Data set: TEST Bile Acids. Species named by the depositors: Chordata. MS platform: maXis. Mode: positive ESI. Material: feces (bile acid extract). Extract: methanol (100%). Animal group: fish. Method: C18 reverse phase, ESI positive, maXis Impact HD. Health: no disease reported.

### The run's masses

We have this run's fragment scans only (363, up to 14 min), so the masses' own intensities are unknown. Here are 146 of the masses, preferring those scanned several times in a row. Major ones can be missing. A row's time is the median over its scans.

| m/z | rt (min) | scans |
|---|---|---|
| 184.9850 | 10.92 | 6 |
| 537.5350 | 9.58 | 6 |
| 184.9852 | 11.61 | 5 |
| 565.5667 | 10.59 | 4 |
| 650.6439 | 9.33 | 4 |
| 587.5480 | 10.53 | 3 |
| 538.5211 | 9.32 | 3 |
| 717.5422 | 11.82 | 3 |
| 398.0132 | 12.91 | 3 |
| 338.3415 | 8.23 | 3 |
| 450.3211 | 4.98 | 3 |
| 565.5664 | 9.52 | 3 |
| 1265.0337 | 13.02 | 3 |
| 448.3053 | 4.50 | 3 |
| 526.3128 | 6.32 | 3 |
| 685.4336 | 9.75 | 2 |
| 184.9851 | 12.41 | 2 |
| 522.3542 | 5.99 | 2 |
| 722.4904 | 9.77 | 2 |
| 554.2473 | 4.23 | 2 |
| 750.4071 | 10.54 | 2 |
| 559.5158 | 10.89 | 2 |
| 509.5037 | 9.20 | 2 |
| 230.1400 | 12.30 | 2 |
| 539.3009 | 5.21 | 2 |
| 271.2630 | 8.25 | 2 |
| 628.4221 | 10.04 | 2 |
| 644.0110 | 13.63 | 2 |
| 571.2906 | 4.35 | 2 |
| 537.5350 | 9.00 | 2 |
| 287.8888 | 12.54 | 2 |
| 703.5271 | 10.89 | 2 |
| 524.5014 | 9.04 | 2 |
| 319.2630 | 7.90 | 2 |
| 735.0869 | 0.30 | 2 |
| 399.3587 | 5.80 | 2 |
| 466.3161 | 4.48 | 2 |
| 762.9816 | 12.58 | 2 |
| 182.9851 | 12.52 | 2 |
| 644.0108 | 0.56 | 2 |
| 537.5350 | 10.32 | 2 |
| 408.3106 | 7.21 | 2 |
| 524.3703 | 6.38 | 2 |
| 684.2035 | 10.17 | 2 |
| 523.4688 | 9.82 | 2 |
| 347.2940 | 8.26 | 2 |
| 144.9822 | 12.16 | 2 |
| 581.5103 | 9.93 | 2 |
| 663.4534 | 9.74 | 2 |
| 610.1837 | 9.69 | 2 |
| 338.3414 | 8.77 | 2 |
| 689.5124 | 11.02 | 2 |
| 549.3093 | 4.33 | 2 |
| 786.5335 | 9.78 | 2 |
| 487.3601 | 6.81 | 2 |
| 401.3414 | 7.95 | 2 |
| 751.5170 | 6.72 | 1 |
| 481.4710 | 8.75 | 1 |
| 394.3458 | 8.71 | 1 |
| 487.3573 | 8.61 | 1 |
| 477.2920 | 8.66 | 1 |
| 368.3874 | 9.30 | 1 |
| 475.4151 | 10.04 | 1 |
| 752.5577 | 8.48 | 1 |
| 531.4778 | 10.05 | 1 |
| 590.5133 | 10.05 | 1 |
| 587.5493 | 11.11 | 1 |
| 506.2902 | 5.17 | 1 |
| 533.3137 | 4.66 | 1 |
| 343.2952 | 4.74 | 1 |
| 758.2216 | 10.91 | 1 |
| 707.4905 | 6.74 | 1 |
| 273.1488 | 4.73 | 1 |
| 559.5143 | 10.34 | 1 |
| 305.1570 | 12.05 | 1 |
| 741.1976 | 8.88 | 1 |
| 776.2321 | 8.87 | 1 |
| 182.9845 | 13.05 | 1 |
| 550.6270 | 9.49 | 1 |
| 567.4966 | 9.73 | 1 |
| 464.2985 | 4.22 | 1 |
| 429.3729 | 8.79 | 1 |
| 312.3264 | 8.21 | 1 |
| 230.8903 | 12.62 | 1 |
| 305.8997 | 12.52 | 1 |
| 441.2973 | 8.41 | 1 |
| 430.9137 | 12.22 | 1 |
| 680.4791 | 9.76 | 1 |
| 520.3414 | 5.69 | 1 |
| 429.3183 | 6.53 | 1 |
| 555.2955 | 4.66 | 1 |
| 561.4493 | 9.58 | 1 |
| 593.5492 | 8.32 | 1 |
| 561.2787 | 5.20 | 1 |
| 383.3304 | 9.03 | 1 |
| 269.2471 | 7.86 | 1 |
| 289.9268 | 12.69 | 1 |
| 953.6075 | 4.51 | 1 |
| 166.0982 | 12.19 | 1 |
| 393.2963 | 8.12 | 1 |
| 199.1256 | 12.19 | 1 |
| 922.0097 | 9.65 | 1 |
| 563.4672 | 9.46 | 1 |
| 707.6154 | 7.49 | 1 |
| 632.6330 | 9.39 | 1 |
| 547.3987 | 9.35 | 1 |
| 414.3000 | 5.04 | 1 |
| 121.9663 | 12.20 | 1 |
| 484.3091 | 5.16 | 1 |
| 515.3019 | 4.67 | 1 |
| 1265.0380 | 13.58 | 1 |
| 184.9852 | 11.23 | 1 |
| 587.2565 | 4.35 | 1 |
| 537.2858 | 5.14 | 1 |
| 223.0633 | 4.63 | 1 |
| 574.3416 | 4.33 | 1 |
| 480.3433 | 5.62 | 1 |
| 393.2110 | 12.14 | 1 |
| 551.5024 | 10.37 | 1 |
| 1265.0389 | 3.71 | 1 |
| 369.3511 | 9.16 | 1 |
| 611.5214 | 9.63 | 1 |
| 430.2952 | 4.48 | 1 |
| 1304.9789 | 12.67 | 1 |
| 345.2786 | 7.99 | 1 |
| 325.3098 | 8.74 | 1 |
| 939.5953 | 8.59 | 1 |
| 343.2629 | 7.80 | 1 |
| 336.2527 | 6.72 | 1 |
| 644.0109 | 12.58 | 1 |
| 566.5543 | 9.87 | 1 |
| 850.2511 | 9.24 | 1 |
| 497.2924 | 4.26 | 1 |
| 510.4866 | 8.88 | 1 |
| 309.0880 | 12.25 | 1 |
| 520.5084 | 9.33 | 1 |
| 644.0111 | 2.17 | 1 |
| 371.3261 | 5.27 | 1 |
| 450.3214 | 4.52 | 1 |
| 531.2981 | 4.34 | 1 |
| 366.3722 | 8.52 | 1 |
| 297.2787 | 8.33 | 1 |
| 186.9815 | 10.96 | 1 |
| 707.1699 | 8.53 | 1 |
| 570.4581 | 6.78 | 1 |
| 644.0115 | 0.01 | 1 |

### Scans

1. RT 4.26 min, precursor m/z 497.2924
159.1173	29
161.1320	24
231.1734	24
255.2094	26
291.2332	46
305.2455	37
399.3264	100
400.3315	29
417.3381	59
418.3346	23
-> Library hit: CARP toxin; C27H48O8S; [M+H-2H2O]+; CC(CCCC(CO)COS(=O)(=O)O)C1CCC2C3C(O)CC4CC(O)CCC4(C)C3CC(O)C12C.
Annotated peaks:
- 159.1173: C12H15+
- 161.1320: C12H17+
- 231.1734: C16H23O+
- 255.2094: C19H27+
- 399.3264: C27H43O2+ (loss of H2O4S)

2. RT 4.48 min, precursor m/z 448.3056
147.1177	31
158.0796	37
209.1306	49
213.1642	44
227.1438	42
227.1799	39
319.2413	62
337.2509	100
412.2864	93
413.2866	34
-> glycocholic acid, C26H43NO6, [M+H-H2O]+, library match (level 2). SMILES CC(CCC(=O)NCC(=O)O)C1CCC2C3C(O)CC4CC(O)CCC4(C)C3CC(O)C12C. (Lipids and lipid-like molecules > Steroids and steroid derivatives).
Annotated peaks:
- 213.1642: C16H21+
- 227.1799: C17H23+
- 319.2413: C24H31+
- 337.2509: C24H33O+

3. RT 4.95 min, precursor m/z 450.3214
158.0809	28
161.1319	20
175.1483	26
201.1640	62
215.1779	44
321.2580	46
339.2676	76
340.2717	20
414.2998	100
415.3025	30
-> [M+H]+ of C26H43NO5, probably Glycoursodeoxycholic acid, CC(CCC(=O)NCC(=O)O)C1CCC2C3C(O)CC4CC(O)CCC4(C)C3CCC12C. Likely class: Steroids and steroid derivatives.
Ranked candidates for C26H43NO5 [M+H]+:
- Glycoursodeoxycholic acid, CC(CCC(=O)NCC(=O)O)C1CCC2C3C(O)CC4CC(O)CCC4(C)C3CCC12C, p=0.83
- glycodeoxycholic acid, CC(CCC(=O)NCC(=O)O)C1CCC2C3CCC4CC(O)CCC4(C)C3CC(O)C12C, p=0.03
- not listed, p=0.14
Annotated peaks:
- 158.0809: C7H12NO3+ (piece *C(C)CCC(=O)NCC(=O)O)
- 161.1319: C12H17+
- 175.1483: C13H19+
- 201.1640: C15H21+
- 321.2580: C24H33+
- 339.2676: C24H35O+
- 414.2998: C26H40NO3+ (loss of 2 H2O)

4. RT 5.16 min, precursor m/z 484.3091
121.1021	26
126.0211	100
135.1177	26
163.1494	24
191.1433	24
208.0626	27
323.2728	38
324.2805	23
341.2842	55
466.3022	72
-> Tentatively Taurolithocholic acid, CC(CCC(=O)NCCS(=O)(=O)O)C1CCC2C3CCC4CC(O)CCC4(C)C3CCC12C (C26H45NO5S, [M+H]+). Likely class: Steroids and steroid derivatives.
Ranked candidates for C26H45NO5S [M+H]+:
- Taurolithocholic acid, CC(CCC(=O)NCCS(=O)(=O)O)C1CCC2C3CCC4CC(O)CCC4(C)C3CCC12C, p=0.57
- CC(CCC(=O)NCCS(=O)(=O)O)C1CCC2C3CCC4CC(O)CCC4(C)C3CC(C)C12, p=0.04
- not listed, p=0.39
Annotated peaks:
- 126.0211: C2H8NO3S+
- 191.1433: C13H19O+
- 208.0626: C7H14NO4S+
- 323.2728: C24H35+
- 324.2805: C24H36+•
- 341.2842: C24H37O+

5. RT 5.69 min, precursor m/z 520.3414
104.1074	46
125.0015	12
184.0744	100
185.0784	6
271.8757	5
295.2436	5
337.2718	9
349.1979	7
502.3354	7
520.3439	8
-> Fragments are those of a lysophosphatidylcholine. Mass fits LPC 18:2, C26H50NO7P, as [M+H]+. Double-bond position and branching are not determined.
Annotated peaks:
- 104.1074: C5H14NO+
- 520.3439: C26H51NO7P+ precursor

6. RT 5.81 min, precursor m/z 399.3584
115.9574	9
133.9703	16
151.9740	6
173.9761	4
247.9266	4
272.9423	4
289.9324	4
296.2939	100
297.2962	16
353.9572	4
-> [M+H]+ of C23H46N2O3; probably pendecamaine, CCCCCCCCCCCCCCCC(=O)NCCC[N+](C)(C)CC(=O)[O-] or a near isomer.
Annotated peaks:
- 296.2939: C19H38NO+ (loss of C4H9NO2)

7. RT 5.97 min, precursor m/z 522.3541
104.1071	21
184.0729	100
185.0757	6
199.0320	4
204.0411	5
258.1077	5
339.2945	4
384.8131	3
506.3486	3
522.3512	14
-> lysophosphatidylcholine; LPC 18:1; C26H52NO7P; [M+H]+. The chain is known only by its carbons and double bonds.
Annotated peaks:
- 104.1071: C5H14NO+
- 184.0729: C5H15NO4P+
- 204.0411: C7H11NO4P+
- 522.3512: C26H53NO7P+ precursor

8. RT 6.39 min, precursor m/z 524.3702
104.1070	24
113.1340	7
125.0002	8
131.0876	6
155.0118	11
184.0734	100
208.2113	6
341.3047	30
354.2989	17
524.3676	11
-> Fragments are those of a lysophosphatidylcholine. Mass fits LPC 18:0, C26H54NO7P, as [M+H]+. The spectrum gives chain length, not branching or attachment site.
Annotated peaks:
- 104.1070: C5H14NO+
- 125.0002: C2H6O4P+
- 184.0734: C5H15NO4P+
- 341.3047: C21H41O3+ (loss of C5H14NO4P)
- 354.2989: C21H40NO3+
- 524.3676: C26H55NO7P+ precursor

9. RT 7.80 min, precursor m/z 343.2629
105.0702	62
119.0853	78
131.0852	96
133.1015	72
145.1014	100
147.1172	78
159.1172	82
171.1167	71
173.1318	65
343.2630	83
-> A weak lead: FA 22:6 methyl ester, C23H34O2, [M+H]+.
Annotated peaks:
- 105.0702: C8H9+
- 119.0853: C9H11+
- 131.0852: C10H11+
- 133.1015: C10H13+
- 145.1014: C11H13+ (loss of C12H22O2)
- 147.1172: C11H15+ (loss of C12H20O2)
- 159.1172: C12H15+ (loss of C11H20O2)
- 171.1167: C13H15+ (loss of C10H20O2)
- 173.1318: C13H17+ (loss of C10H18O2)
- 343.2630: C23H35O2+ precursor

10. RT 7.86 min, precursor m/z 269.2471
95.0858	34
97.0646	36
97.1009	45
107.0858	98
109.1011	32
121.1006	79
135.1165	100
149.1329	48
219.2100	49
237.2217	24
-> Probably FA 16:1 methyl ester, C17H32O2, as [M+H]+.
Annotated peaks:
- 95.0858: C7H11+ (loss of C10H22O2)
- 97.0646: C6H9O+ (loss of C11H24O)
- 97.1009: C7H13+ (loss of C10H20O2)
- 107.0858: C8H11+
- 109.1011: C8H13+ (loss of C9H20O2)
- 121.1006: C9H13+
- 135.1165: C10H15+
- 219.2100: C16H27+
- 237.2217: C16H29O+ (loss of CH4O)

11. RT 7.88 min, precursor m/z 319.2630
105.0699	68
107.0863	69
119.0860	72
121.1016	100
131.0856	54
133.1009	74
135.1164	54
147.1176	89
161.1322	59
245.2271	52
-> A weak lead: FA 20:4 methyl ester, C21H34O2, [M+H]+.
Annotated peaks:
- 105.0699: C8H9+
- 107.0863: C8H11+
- 119.0860: C9H11+
- 121.1016: C9H13+ (loss of C12H22O2)
- 131.0856: C10H11+ (loss of C11H24O2)
- 133.1009: C10H13+ (loss of C11H22O2)
- 135.1164: C10H15+ (loss of C11H20O2)
- 161.1322: C12H17+ (loss of C9H18O2)

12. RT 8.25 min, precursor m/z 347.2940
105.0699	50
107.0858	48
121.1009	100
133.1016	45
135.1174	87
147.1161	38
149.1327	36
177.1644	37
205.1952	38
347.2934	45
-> A weak lead: FA 22:4 methyl ester, C23H38O2, [M+H]+.
Annotated peaks:
- 105.0699: C8H9+
- 107.0858: C8H11+
- 121.1009: C9H13+
- 133.1016: C10H13+
- 135.1174: C10H15+
- 147.1161: C11H15+
- 149.1327: C11H17+ (loss of C12H22O2)
- 177.1644: C13H21+ (loss of C10H18O2)
- 205.1952: C15H25+ (loss of C8H14O2)
- 347.2934: C23H39O2+ precursor

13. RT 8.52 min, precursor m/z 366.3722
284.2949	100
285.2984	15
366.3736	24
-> [M+H]+ of C24H47NO; probably N-cyclohexyloctadecanamide, CCCCCCCCCCCCCCCCCC(=O)NC1CCCCC1 or a near isomer. Likely class: Fatty Acyls.
Annotated peaks:
- 284.2949: C18H38NO+ (loss of C6H10)
- 366.3736: C24H48NO+ precursor

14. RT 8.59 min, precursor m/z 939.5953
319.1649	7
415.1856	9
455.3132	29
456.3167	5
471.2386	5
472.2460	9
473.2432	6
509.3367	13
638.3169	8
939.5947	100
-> Tentatively CC(C)(C)c1cc(CCC(=O)OCC(CO)(COC(=O)CCc2cc(C(C)(C)C)c(O)c(C(C)(C)C)c2)COC(=O)CCc2cc(C(C)(C)C)c(O)c(C(C)(C)C)c2)cc(C(C)(C)C)c1O (C56H84O10, [M+Na]+). This ion alone may not settle the call.
Annotated peaks:
- 471.2386: C27H35O7+
- 472.2460: C27H36O7+•
- 473.2432: C32H34NaO2+
- 509.3367: C34H46NaO2+
- 939.5947: C56H84NaO10+ precursor

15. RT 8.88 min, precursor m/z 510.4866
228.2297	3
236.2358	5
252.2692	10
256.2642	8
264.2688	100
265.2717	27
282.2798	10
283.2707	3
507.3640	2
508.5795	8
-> The fragments point to ceramide: Cer 18:1;O2/14:0, C32H63NO3, [M+H]+. Double-bond positions are not determined.
Annotated peaks:
- 264.2688: C18H34N+
- 282.2798: C18H36NO+

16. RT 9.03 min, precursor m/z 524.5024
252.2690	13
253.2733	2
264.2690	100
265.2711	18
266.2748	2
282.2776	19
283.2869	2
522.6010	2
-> Fragments are those of a ceramide. Mass fits Cer 18:1;O2/15:0, C33H65NO3, as [M+H]+. Double-bond positions are not determined.
Annotated peaks:
- 252.2690: C17H34N+
- 264.2690: C18H34N+

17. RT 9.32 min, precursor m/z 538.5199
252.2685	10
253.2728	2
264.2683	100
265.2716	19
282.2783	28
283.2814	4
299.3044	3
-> ceramide; Cer 18:1;O2/16:0; C34H67NO3; [M+H]+.
Annotated peaks:
- 252.2685: C17H34N+
- 264.2683: C18H34N+
- 282.2783: C18H36NO+

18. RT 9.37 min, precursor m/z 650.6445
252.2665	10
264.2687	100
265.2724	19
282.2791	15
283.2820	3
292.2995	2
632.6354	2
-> Level 3: Cer 18:1;O2/24:0 | C42H83NO3 | [M+H]+. Double-bond positions are not determined.
Annotated peaks:
- 264.2687: C18H34N+
- 282.2791: C18H36NO+

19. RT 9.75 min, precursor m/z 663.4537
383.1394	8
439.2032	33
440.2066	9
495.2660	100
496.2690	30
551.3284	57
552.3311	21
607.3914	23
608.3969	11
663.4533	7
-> Level 2: Tris(2,4-di-tert-butylphenyl)phosphate | C42H63O4P | [M+H]+ | CC(C)(C)c1ccc(OP(=O)(Oc2ccc(C(C)(C)C)cc2C(C)(C)C)Oc2ccc(C(C)(C)C)cc2C(C)(C)C)c(C(C)(C)C)c1. Compound class: Organic phosphoric acids and derivatives.
Annotated peaks:
- 383.1394: C22H24O4P+
- 439.2032: C26H32O4P+
- 495.2660: C30H40O4P+ (loss of C12H24)
- 551.3284: C34H48O4P+ (loss of C8H16)
- 607.3914: C38H56O4P+ (loss of C4H8)
- 663.4533: C42H64O4P+ precursor

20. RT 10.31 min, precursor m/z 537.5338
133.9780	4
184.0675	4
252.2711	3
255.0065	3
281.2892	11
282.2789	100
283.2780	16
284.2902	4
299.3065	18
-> Tentatively N-[2-(hexadecanoylamino)ethyl]hexadecanamide, CCCCCCCCCCCCCCCC(=O)NCCNC(=O)CCCCCCCCCCCCCCC or a related isomer (C34H68N2O2, [M+H]+). Likely class: Fatty Acyls. A better scan would help confirm this.
Annotated peaks:
- 282.2789: C18H36NO+

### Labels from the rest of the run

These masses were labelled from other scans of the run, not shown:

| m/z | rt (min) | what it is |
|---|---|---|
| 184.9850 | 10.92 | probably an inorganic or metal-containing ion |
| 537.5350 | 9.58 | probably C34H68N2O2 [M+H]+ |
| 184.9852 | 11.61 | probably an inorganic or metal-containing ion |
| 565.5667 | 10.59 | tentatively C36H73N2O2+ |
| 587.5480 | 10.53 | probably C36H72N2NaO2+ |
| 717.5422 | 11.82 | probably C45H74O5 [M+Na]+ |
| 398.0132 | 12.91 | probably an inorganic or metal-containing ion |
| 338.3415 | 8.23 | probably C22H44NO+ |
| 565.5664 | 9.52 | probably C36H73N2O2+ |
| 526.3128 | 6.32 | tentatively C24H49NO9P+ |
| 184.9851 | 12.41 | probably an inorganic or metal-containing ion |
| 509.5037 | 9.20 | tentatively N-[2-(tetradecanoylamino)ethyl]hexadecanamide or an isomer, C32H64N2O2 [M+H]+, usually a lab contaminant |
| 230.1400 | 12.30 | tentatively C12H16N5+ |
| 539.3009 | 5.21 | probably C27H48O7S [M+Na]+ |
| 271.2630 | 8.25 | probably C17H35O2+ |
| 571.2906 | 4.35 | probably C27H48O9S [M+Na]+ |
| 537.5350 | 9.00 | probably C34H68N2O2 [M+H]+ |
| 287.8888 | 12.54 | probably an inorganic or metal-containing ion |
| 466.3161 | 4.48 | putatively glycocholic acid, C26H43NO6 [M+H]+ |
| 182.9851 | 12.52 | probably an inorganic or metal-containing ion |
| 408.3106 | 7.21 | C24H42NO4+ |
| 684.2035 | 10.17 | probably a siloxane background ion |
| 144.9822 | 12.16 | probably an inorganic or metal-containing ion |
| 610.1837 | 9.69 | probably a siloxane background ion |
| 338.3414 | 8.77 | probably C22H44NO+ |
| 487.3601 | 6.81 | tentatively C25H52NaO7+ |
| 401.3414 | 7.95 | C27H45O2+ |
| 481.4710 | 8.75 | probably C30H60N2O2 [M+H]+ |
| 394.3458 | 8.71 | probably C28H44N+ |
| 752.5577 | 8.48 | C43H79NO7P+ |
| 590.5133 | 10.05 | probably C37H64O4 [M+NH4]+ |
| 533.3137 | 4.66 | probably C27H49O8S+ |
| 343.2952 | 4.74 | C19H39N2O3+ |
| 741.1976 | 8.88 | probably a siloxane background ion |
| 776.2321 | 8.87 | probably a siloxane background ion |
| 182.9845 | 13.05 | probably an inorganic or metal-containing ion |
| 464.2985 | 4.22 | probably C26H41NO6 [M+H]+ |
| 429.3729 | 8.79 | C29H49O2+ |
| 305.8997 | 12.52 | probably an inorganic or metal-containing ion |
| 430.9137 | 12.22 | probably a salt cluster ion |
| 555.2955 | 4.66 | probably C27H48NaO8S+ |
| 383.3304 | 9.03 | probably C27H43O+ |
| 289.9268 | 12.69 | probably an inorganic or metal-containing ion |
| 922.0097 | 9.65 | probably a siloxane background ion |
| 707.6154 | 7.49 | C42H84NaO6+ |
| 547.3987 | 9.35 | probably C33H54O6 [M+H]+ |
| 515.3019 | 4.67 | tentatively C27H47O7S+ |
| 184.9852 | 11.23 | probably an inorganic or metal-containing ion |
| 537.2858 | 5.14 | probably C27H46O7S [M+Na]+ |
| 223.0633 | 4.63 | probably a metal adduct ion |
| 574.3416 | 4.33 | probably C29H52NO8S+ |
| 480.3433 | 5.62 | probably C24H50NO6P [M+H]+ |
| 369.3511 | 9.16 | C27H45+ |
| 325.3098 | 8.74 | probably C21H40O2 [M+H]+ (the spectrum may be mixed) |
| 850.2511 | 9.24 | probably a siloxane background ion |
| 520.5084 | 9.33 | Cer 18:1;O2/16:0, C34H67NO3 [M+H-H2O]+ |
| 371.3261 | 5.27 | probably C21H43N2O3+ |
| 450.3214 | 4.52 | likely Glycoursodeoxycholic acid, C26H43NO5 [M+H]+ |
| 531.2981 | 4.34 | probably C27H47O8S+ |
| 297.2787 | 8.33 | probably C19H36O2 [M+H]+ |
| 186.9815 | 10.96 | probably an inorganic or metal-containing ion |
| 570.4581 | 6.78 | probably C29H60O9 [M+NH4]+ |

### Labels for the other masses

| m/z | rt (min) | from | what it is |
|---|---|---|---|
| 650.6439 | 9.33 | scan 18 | Cer 18:1;O2/24:0, C42H83NO3 [M+H]+ |
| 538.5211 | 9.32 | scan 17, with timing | probably [M+H]+ of the molecule that gives 520.5084 (Cer 18:1;O2/16:0) |
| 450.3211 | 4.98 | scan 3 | likely Glycoursodeoxycholic acid, C26H43NO5 [M+H]+ |
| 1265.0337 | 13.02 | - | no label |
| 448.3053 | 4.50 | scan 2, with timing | probably [M+H-H2O]+ of the molecule that gives 466.3161 (putatively glycocholic acid) |
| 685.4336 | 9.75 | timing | probably [M+Na]+ of the molecule that gives 663.4534 (putatively Tris(2,4-di-tert-butylphenyl)phosphate), usually a lab contaminant |
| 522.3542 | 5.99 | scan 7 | LPC 18:1, C26H52NO7P [M+H]+ |
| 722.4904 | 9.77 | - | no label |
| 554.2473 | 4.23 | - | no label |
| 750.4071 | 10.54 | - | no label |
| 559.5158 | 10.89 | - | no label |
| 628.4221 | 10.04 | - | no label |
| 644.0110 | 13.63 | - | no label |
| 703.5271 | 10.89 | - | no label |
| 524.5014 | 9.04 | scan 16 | Cer 18:1;O2/15:0, C33H65NO3 [M+H]+ |
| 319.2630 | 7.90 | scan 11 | tentatively FA 20:4 methyl ester, C21H34O2 [M+H]+ |
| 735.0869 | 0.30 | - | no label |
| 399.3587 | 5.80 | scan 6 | likely pendecamaine or an isomer, C23H46N2O3 [M+H]+, usually a lab contaminant |
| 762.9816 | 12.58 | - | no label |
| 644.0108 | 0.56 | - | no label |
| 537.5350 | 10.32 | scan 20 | tentatively N-[2-(hexadecanoylamino)ethyl]hexadecanamide or an isomer, C34H68N2O2 [M+H]+, usually a lab contaminant |
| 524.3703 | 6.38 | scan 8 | LPC 18:0, C26H54NO7P [M+H]+ |
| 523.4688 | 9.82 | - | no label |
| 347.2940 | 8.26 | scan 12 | tentatively FA 22:4 methyl ester, C23H38O2 [M+H]+ |
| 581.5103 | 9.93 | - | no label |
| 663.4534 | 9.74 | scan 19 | putatively Tris(2,4-di-tert-butylphenyl)phosphate, C42H63O4P [M+H]+, usually a lab contaminant |
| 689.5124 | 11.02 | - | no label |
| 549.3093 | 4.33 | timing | probably [M+H]+ of the molecule that gives 571.2906 (C27H48O9S) |
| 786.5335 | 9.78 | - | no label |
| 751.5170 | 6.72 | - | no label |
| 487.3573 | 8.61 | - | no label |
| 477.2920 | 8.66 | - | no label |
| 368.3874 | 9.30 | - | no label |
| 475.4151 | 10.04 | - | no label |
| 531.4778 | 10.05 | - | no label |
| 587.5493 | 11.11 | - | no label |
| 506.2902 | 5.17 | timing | probably [M+Na]+ of the molecule that gives 484.3091 (tentatively Taurolithocholic acid) |
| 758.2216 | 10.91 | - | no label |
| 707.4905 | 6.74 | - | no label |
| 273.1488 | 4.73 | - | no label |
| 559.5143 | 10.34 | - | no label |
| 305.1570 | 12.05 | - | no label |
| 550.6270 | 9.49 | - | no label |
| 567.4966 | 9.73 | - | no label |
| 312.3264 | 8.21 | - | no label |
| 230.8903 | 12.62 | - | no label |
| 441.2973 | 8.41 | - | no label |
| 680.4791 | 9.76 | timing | probably [M+NH4]+ of the molecule that gives 663.4534 (putatively Tris(2,4-di-tert-butylphenyl)phosphate), usually a lab contaminant |
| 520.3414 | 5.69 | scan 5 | LPC 18:2, C26H50NO7P [M+H]+ |
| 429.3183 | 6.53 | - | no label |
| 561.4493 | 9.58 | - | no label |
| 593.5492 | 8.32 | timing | probably [2M+H]+ of the molecule that gives 297.2787 (C19H36O2) |
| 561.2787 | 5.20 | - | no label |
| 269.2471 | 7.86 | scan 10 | likely FA 16:1 methyl ester, C17H32O2 [M+H]+ |
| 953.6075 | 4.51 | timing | probably [2M+Na]+ of the molecule that gives 466.3161 (putatively glycocholic acid) |
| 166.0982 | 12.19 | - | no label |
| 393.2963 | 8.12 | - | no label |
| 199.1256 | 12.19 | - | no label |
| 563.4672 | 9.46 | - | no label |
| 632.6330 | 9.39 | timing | probably [M+H-H2O]+ of the molecule that gives 650.6439 (Cer 18:1;O2/24:0) |
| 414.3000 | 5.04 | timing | probably [M+H-2H2O]+ of the molecule that gives 450.3211 (likely Glycoursodeoxycholic acid) |
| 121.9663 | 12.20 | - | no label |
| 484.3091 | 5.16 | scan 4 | tentatively Taurolithocholic acid, C26H45NO5S [M+H]+ |
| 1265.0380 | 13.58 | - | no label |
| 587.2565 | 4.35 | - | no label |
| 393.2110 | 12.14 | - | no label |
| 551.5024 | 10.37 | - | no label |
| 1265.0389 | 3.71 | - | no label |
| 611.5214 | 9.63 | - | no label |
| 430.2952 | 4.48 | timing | probably [M+H-2H2O]+ of the molecule that gives 466.3161 (putatively glycocholic acid) |
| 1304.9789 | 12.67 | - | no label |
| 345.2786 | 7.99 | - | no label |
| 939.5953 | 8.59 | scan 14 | tentatively CC(C)(C)c1cc(CCC(=O)OCC(CO)(COC(=O)CCc2cc(C(C)(C)C)c(O)c(C(C)(C)C)c2)COC(=O)CCc2cc(C(C)(C)C)c(O)c(C(C)(C)C)c2)cc(C(C)(C)C)c1O, C56H84O10 [M+Na]+, usually a lab contaminant |
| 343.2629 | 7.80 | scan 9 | tentatively FA 22:6 methyl ester, C23H34O2 [M+H]+ |
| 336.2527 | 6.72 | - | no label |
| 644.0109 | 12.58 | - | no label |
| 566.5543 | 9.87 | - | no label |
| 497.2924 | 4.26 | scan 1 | putatively CARP toxin, C27H48O8S [M+H-2H2O]+ |
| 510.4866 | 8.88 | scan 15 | Cer 18:1;O2/14:0, C32H63NO3 [M+H]+ |
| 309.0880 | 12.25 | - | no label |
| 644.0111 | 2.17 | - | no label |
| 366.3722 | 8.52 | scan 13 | likely N-cyclohexyloctadecanamide or an isomer, C24H47NO [M+H]+, usually a lab contaminant |
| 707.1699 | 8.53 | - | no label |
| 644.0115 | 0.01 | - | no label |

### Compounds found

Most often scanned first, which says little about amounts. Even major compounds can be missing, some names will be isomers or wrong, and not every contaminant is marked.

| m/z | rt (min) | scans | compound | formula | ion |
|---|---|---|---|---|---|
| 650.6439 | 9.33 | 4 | Cer 18:1;O2/24:0 | C42H83NO3 | [M+H]+ |
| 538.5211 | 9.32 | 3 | Cer 18:1;O2/16:0 | C34H67NO3 | probably [M+H]+ |
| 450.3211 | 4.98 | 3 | likely Glycoursodeoxycholic acid | C26H43NO5 | [M+H]+ |
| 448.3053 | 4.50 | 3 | putatively glycocholic acid | C26H43NO6 | probably [M+H-H2O]+ |
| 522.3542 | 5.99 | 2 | LPC 18:1 | C26H52NO7P | [M+H]+ |
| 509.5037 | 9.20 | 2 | tentatively N-[2-(tetradecanoylamino)ethyl]hexadecanamide or an isomer, usually a lab contaminant | C32H64N2O2 | [M+H]+ |
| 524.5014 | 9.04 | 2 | Cer 18:1;O2/15:0 | C33H65NO3 | [M+H]+ |
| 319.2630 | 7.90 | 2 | tentatively FA 20:4 methyl ester | C21H34O2 | [M+H]+ |
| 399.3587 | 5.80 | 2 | likely pendecamaine or an isomer, usually a lab contaminant | C23H46N2O3 | [M+H]+ |
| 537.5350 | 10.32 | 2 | tentatively N-[2-(hexadecanoylamino)ethyl]hexadecanamide or an isomer, usually a lab contaminant | C34H68N2O2 | [M+H]+ |
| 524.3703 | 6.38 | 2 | LPC 18:0 | C26H54NO7P | [M+H]+ |
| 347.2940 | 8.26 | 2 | tentatively FA 22:4 methyl ester | C23H38O2 | [M+H]+ |
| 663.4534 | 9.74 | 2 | putatively Tris(2,4-di-tert-butylphenyl)phosphate, usually a lab contaminant | C42H63O4P | [M+H]+ |
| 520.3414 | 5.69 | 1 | LPC 18:2 | C26H50NO7P | [M+H]+ |
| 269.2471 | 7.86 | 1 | likely FA 16:1 methyl ester | C17H32O2 | [M+H]+ |
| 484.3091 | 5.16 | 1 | tentatively Taurolithocholic acid | C26H45NO5S | [M+H]+ |
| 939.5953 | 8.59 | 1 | tentatively CC(C)(C)c1cc(CCC(=O)OCC(CO)(COC(=O)CCc2cc(C(C)(C)C)c(O)c(C(C)(C)C)c2)COC(=O)CCc2cc(C(C)(C)C)c(O)c(C(C)(C)C)c2)cc(C(C)(C)C)c1O, usually a lab contaminant | C56H84O10 | [M+Na]+ |
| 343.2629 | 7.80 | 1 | tentatively FA 22:6 methyl ester | C23H34O2 | [M+H]+ |
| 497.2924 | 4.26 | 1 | putatively CARP toxin | C27H48O8S | [M+H-2H2O]+ |
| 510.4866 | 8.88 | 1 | Cer 18:1;O2/14:0 | C32H63NO3 | [M+H]+ |
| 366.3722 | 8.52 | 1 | likely N-cyclohexyloctadecanamide or an isomer, usually a lab contaminant | C24H47NO | [M+H]+ |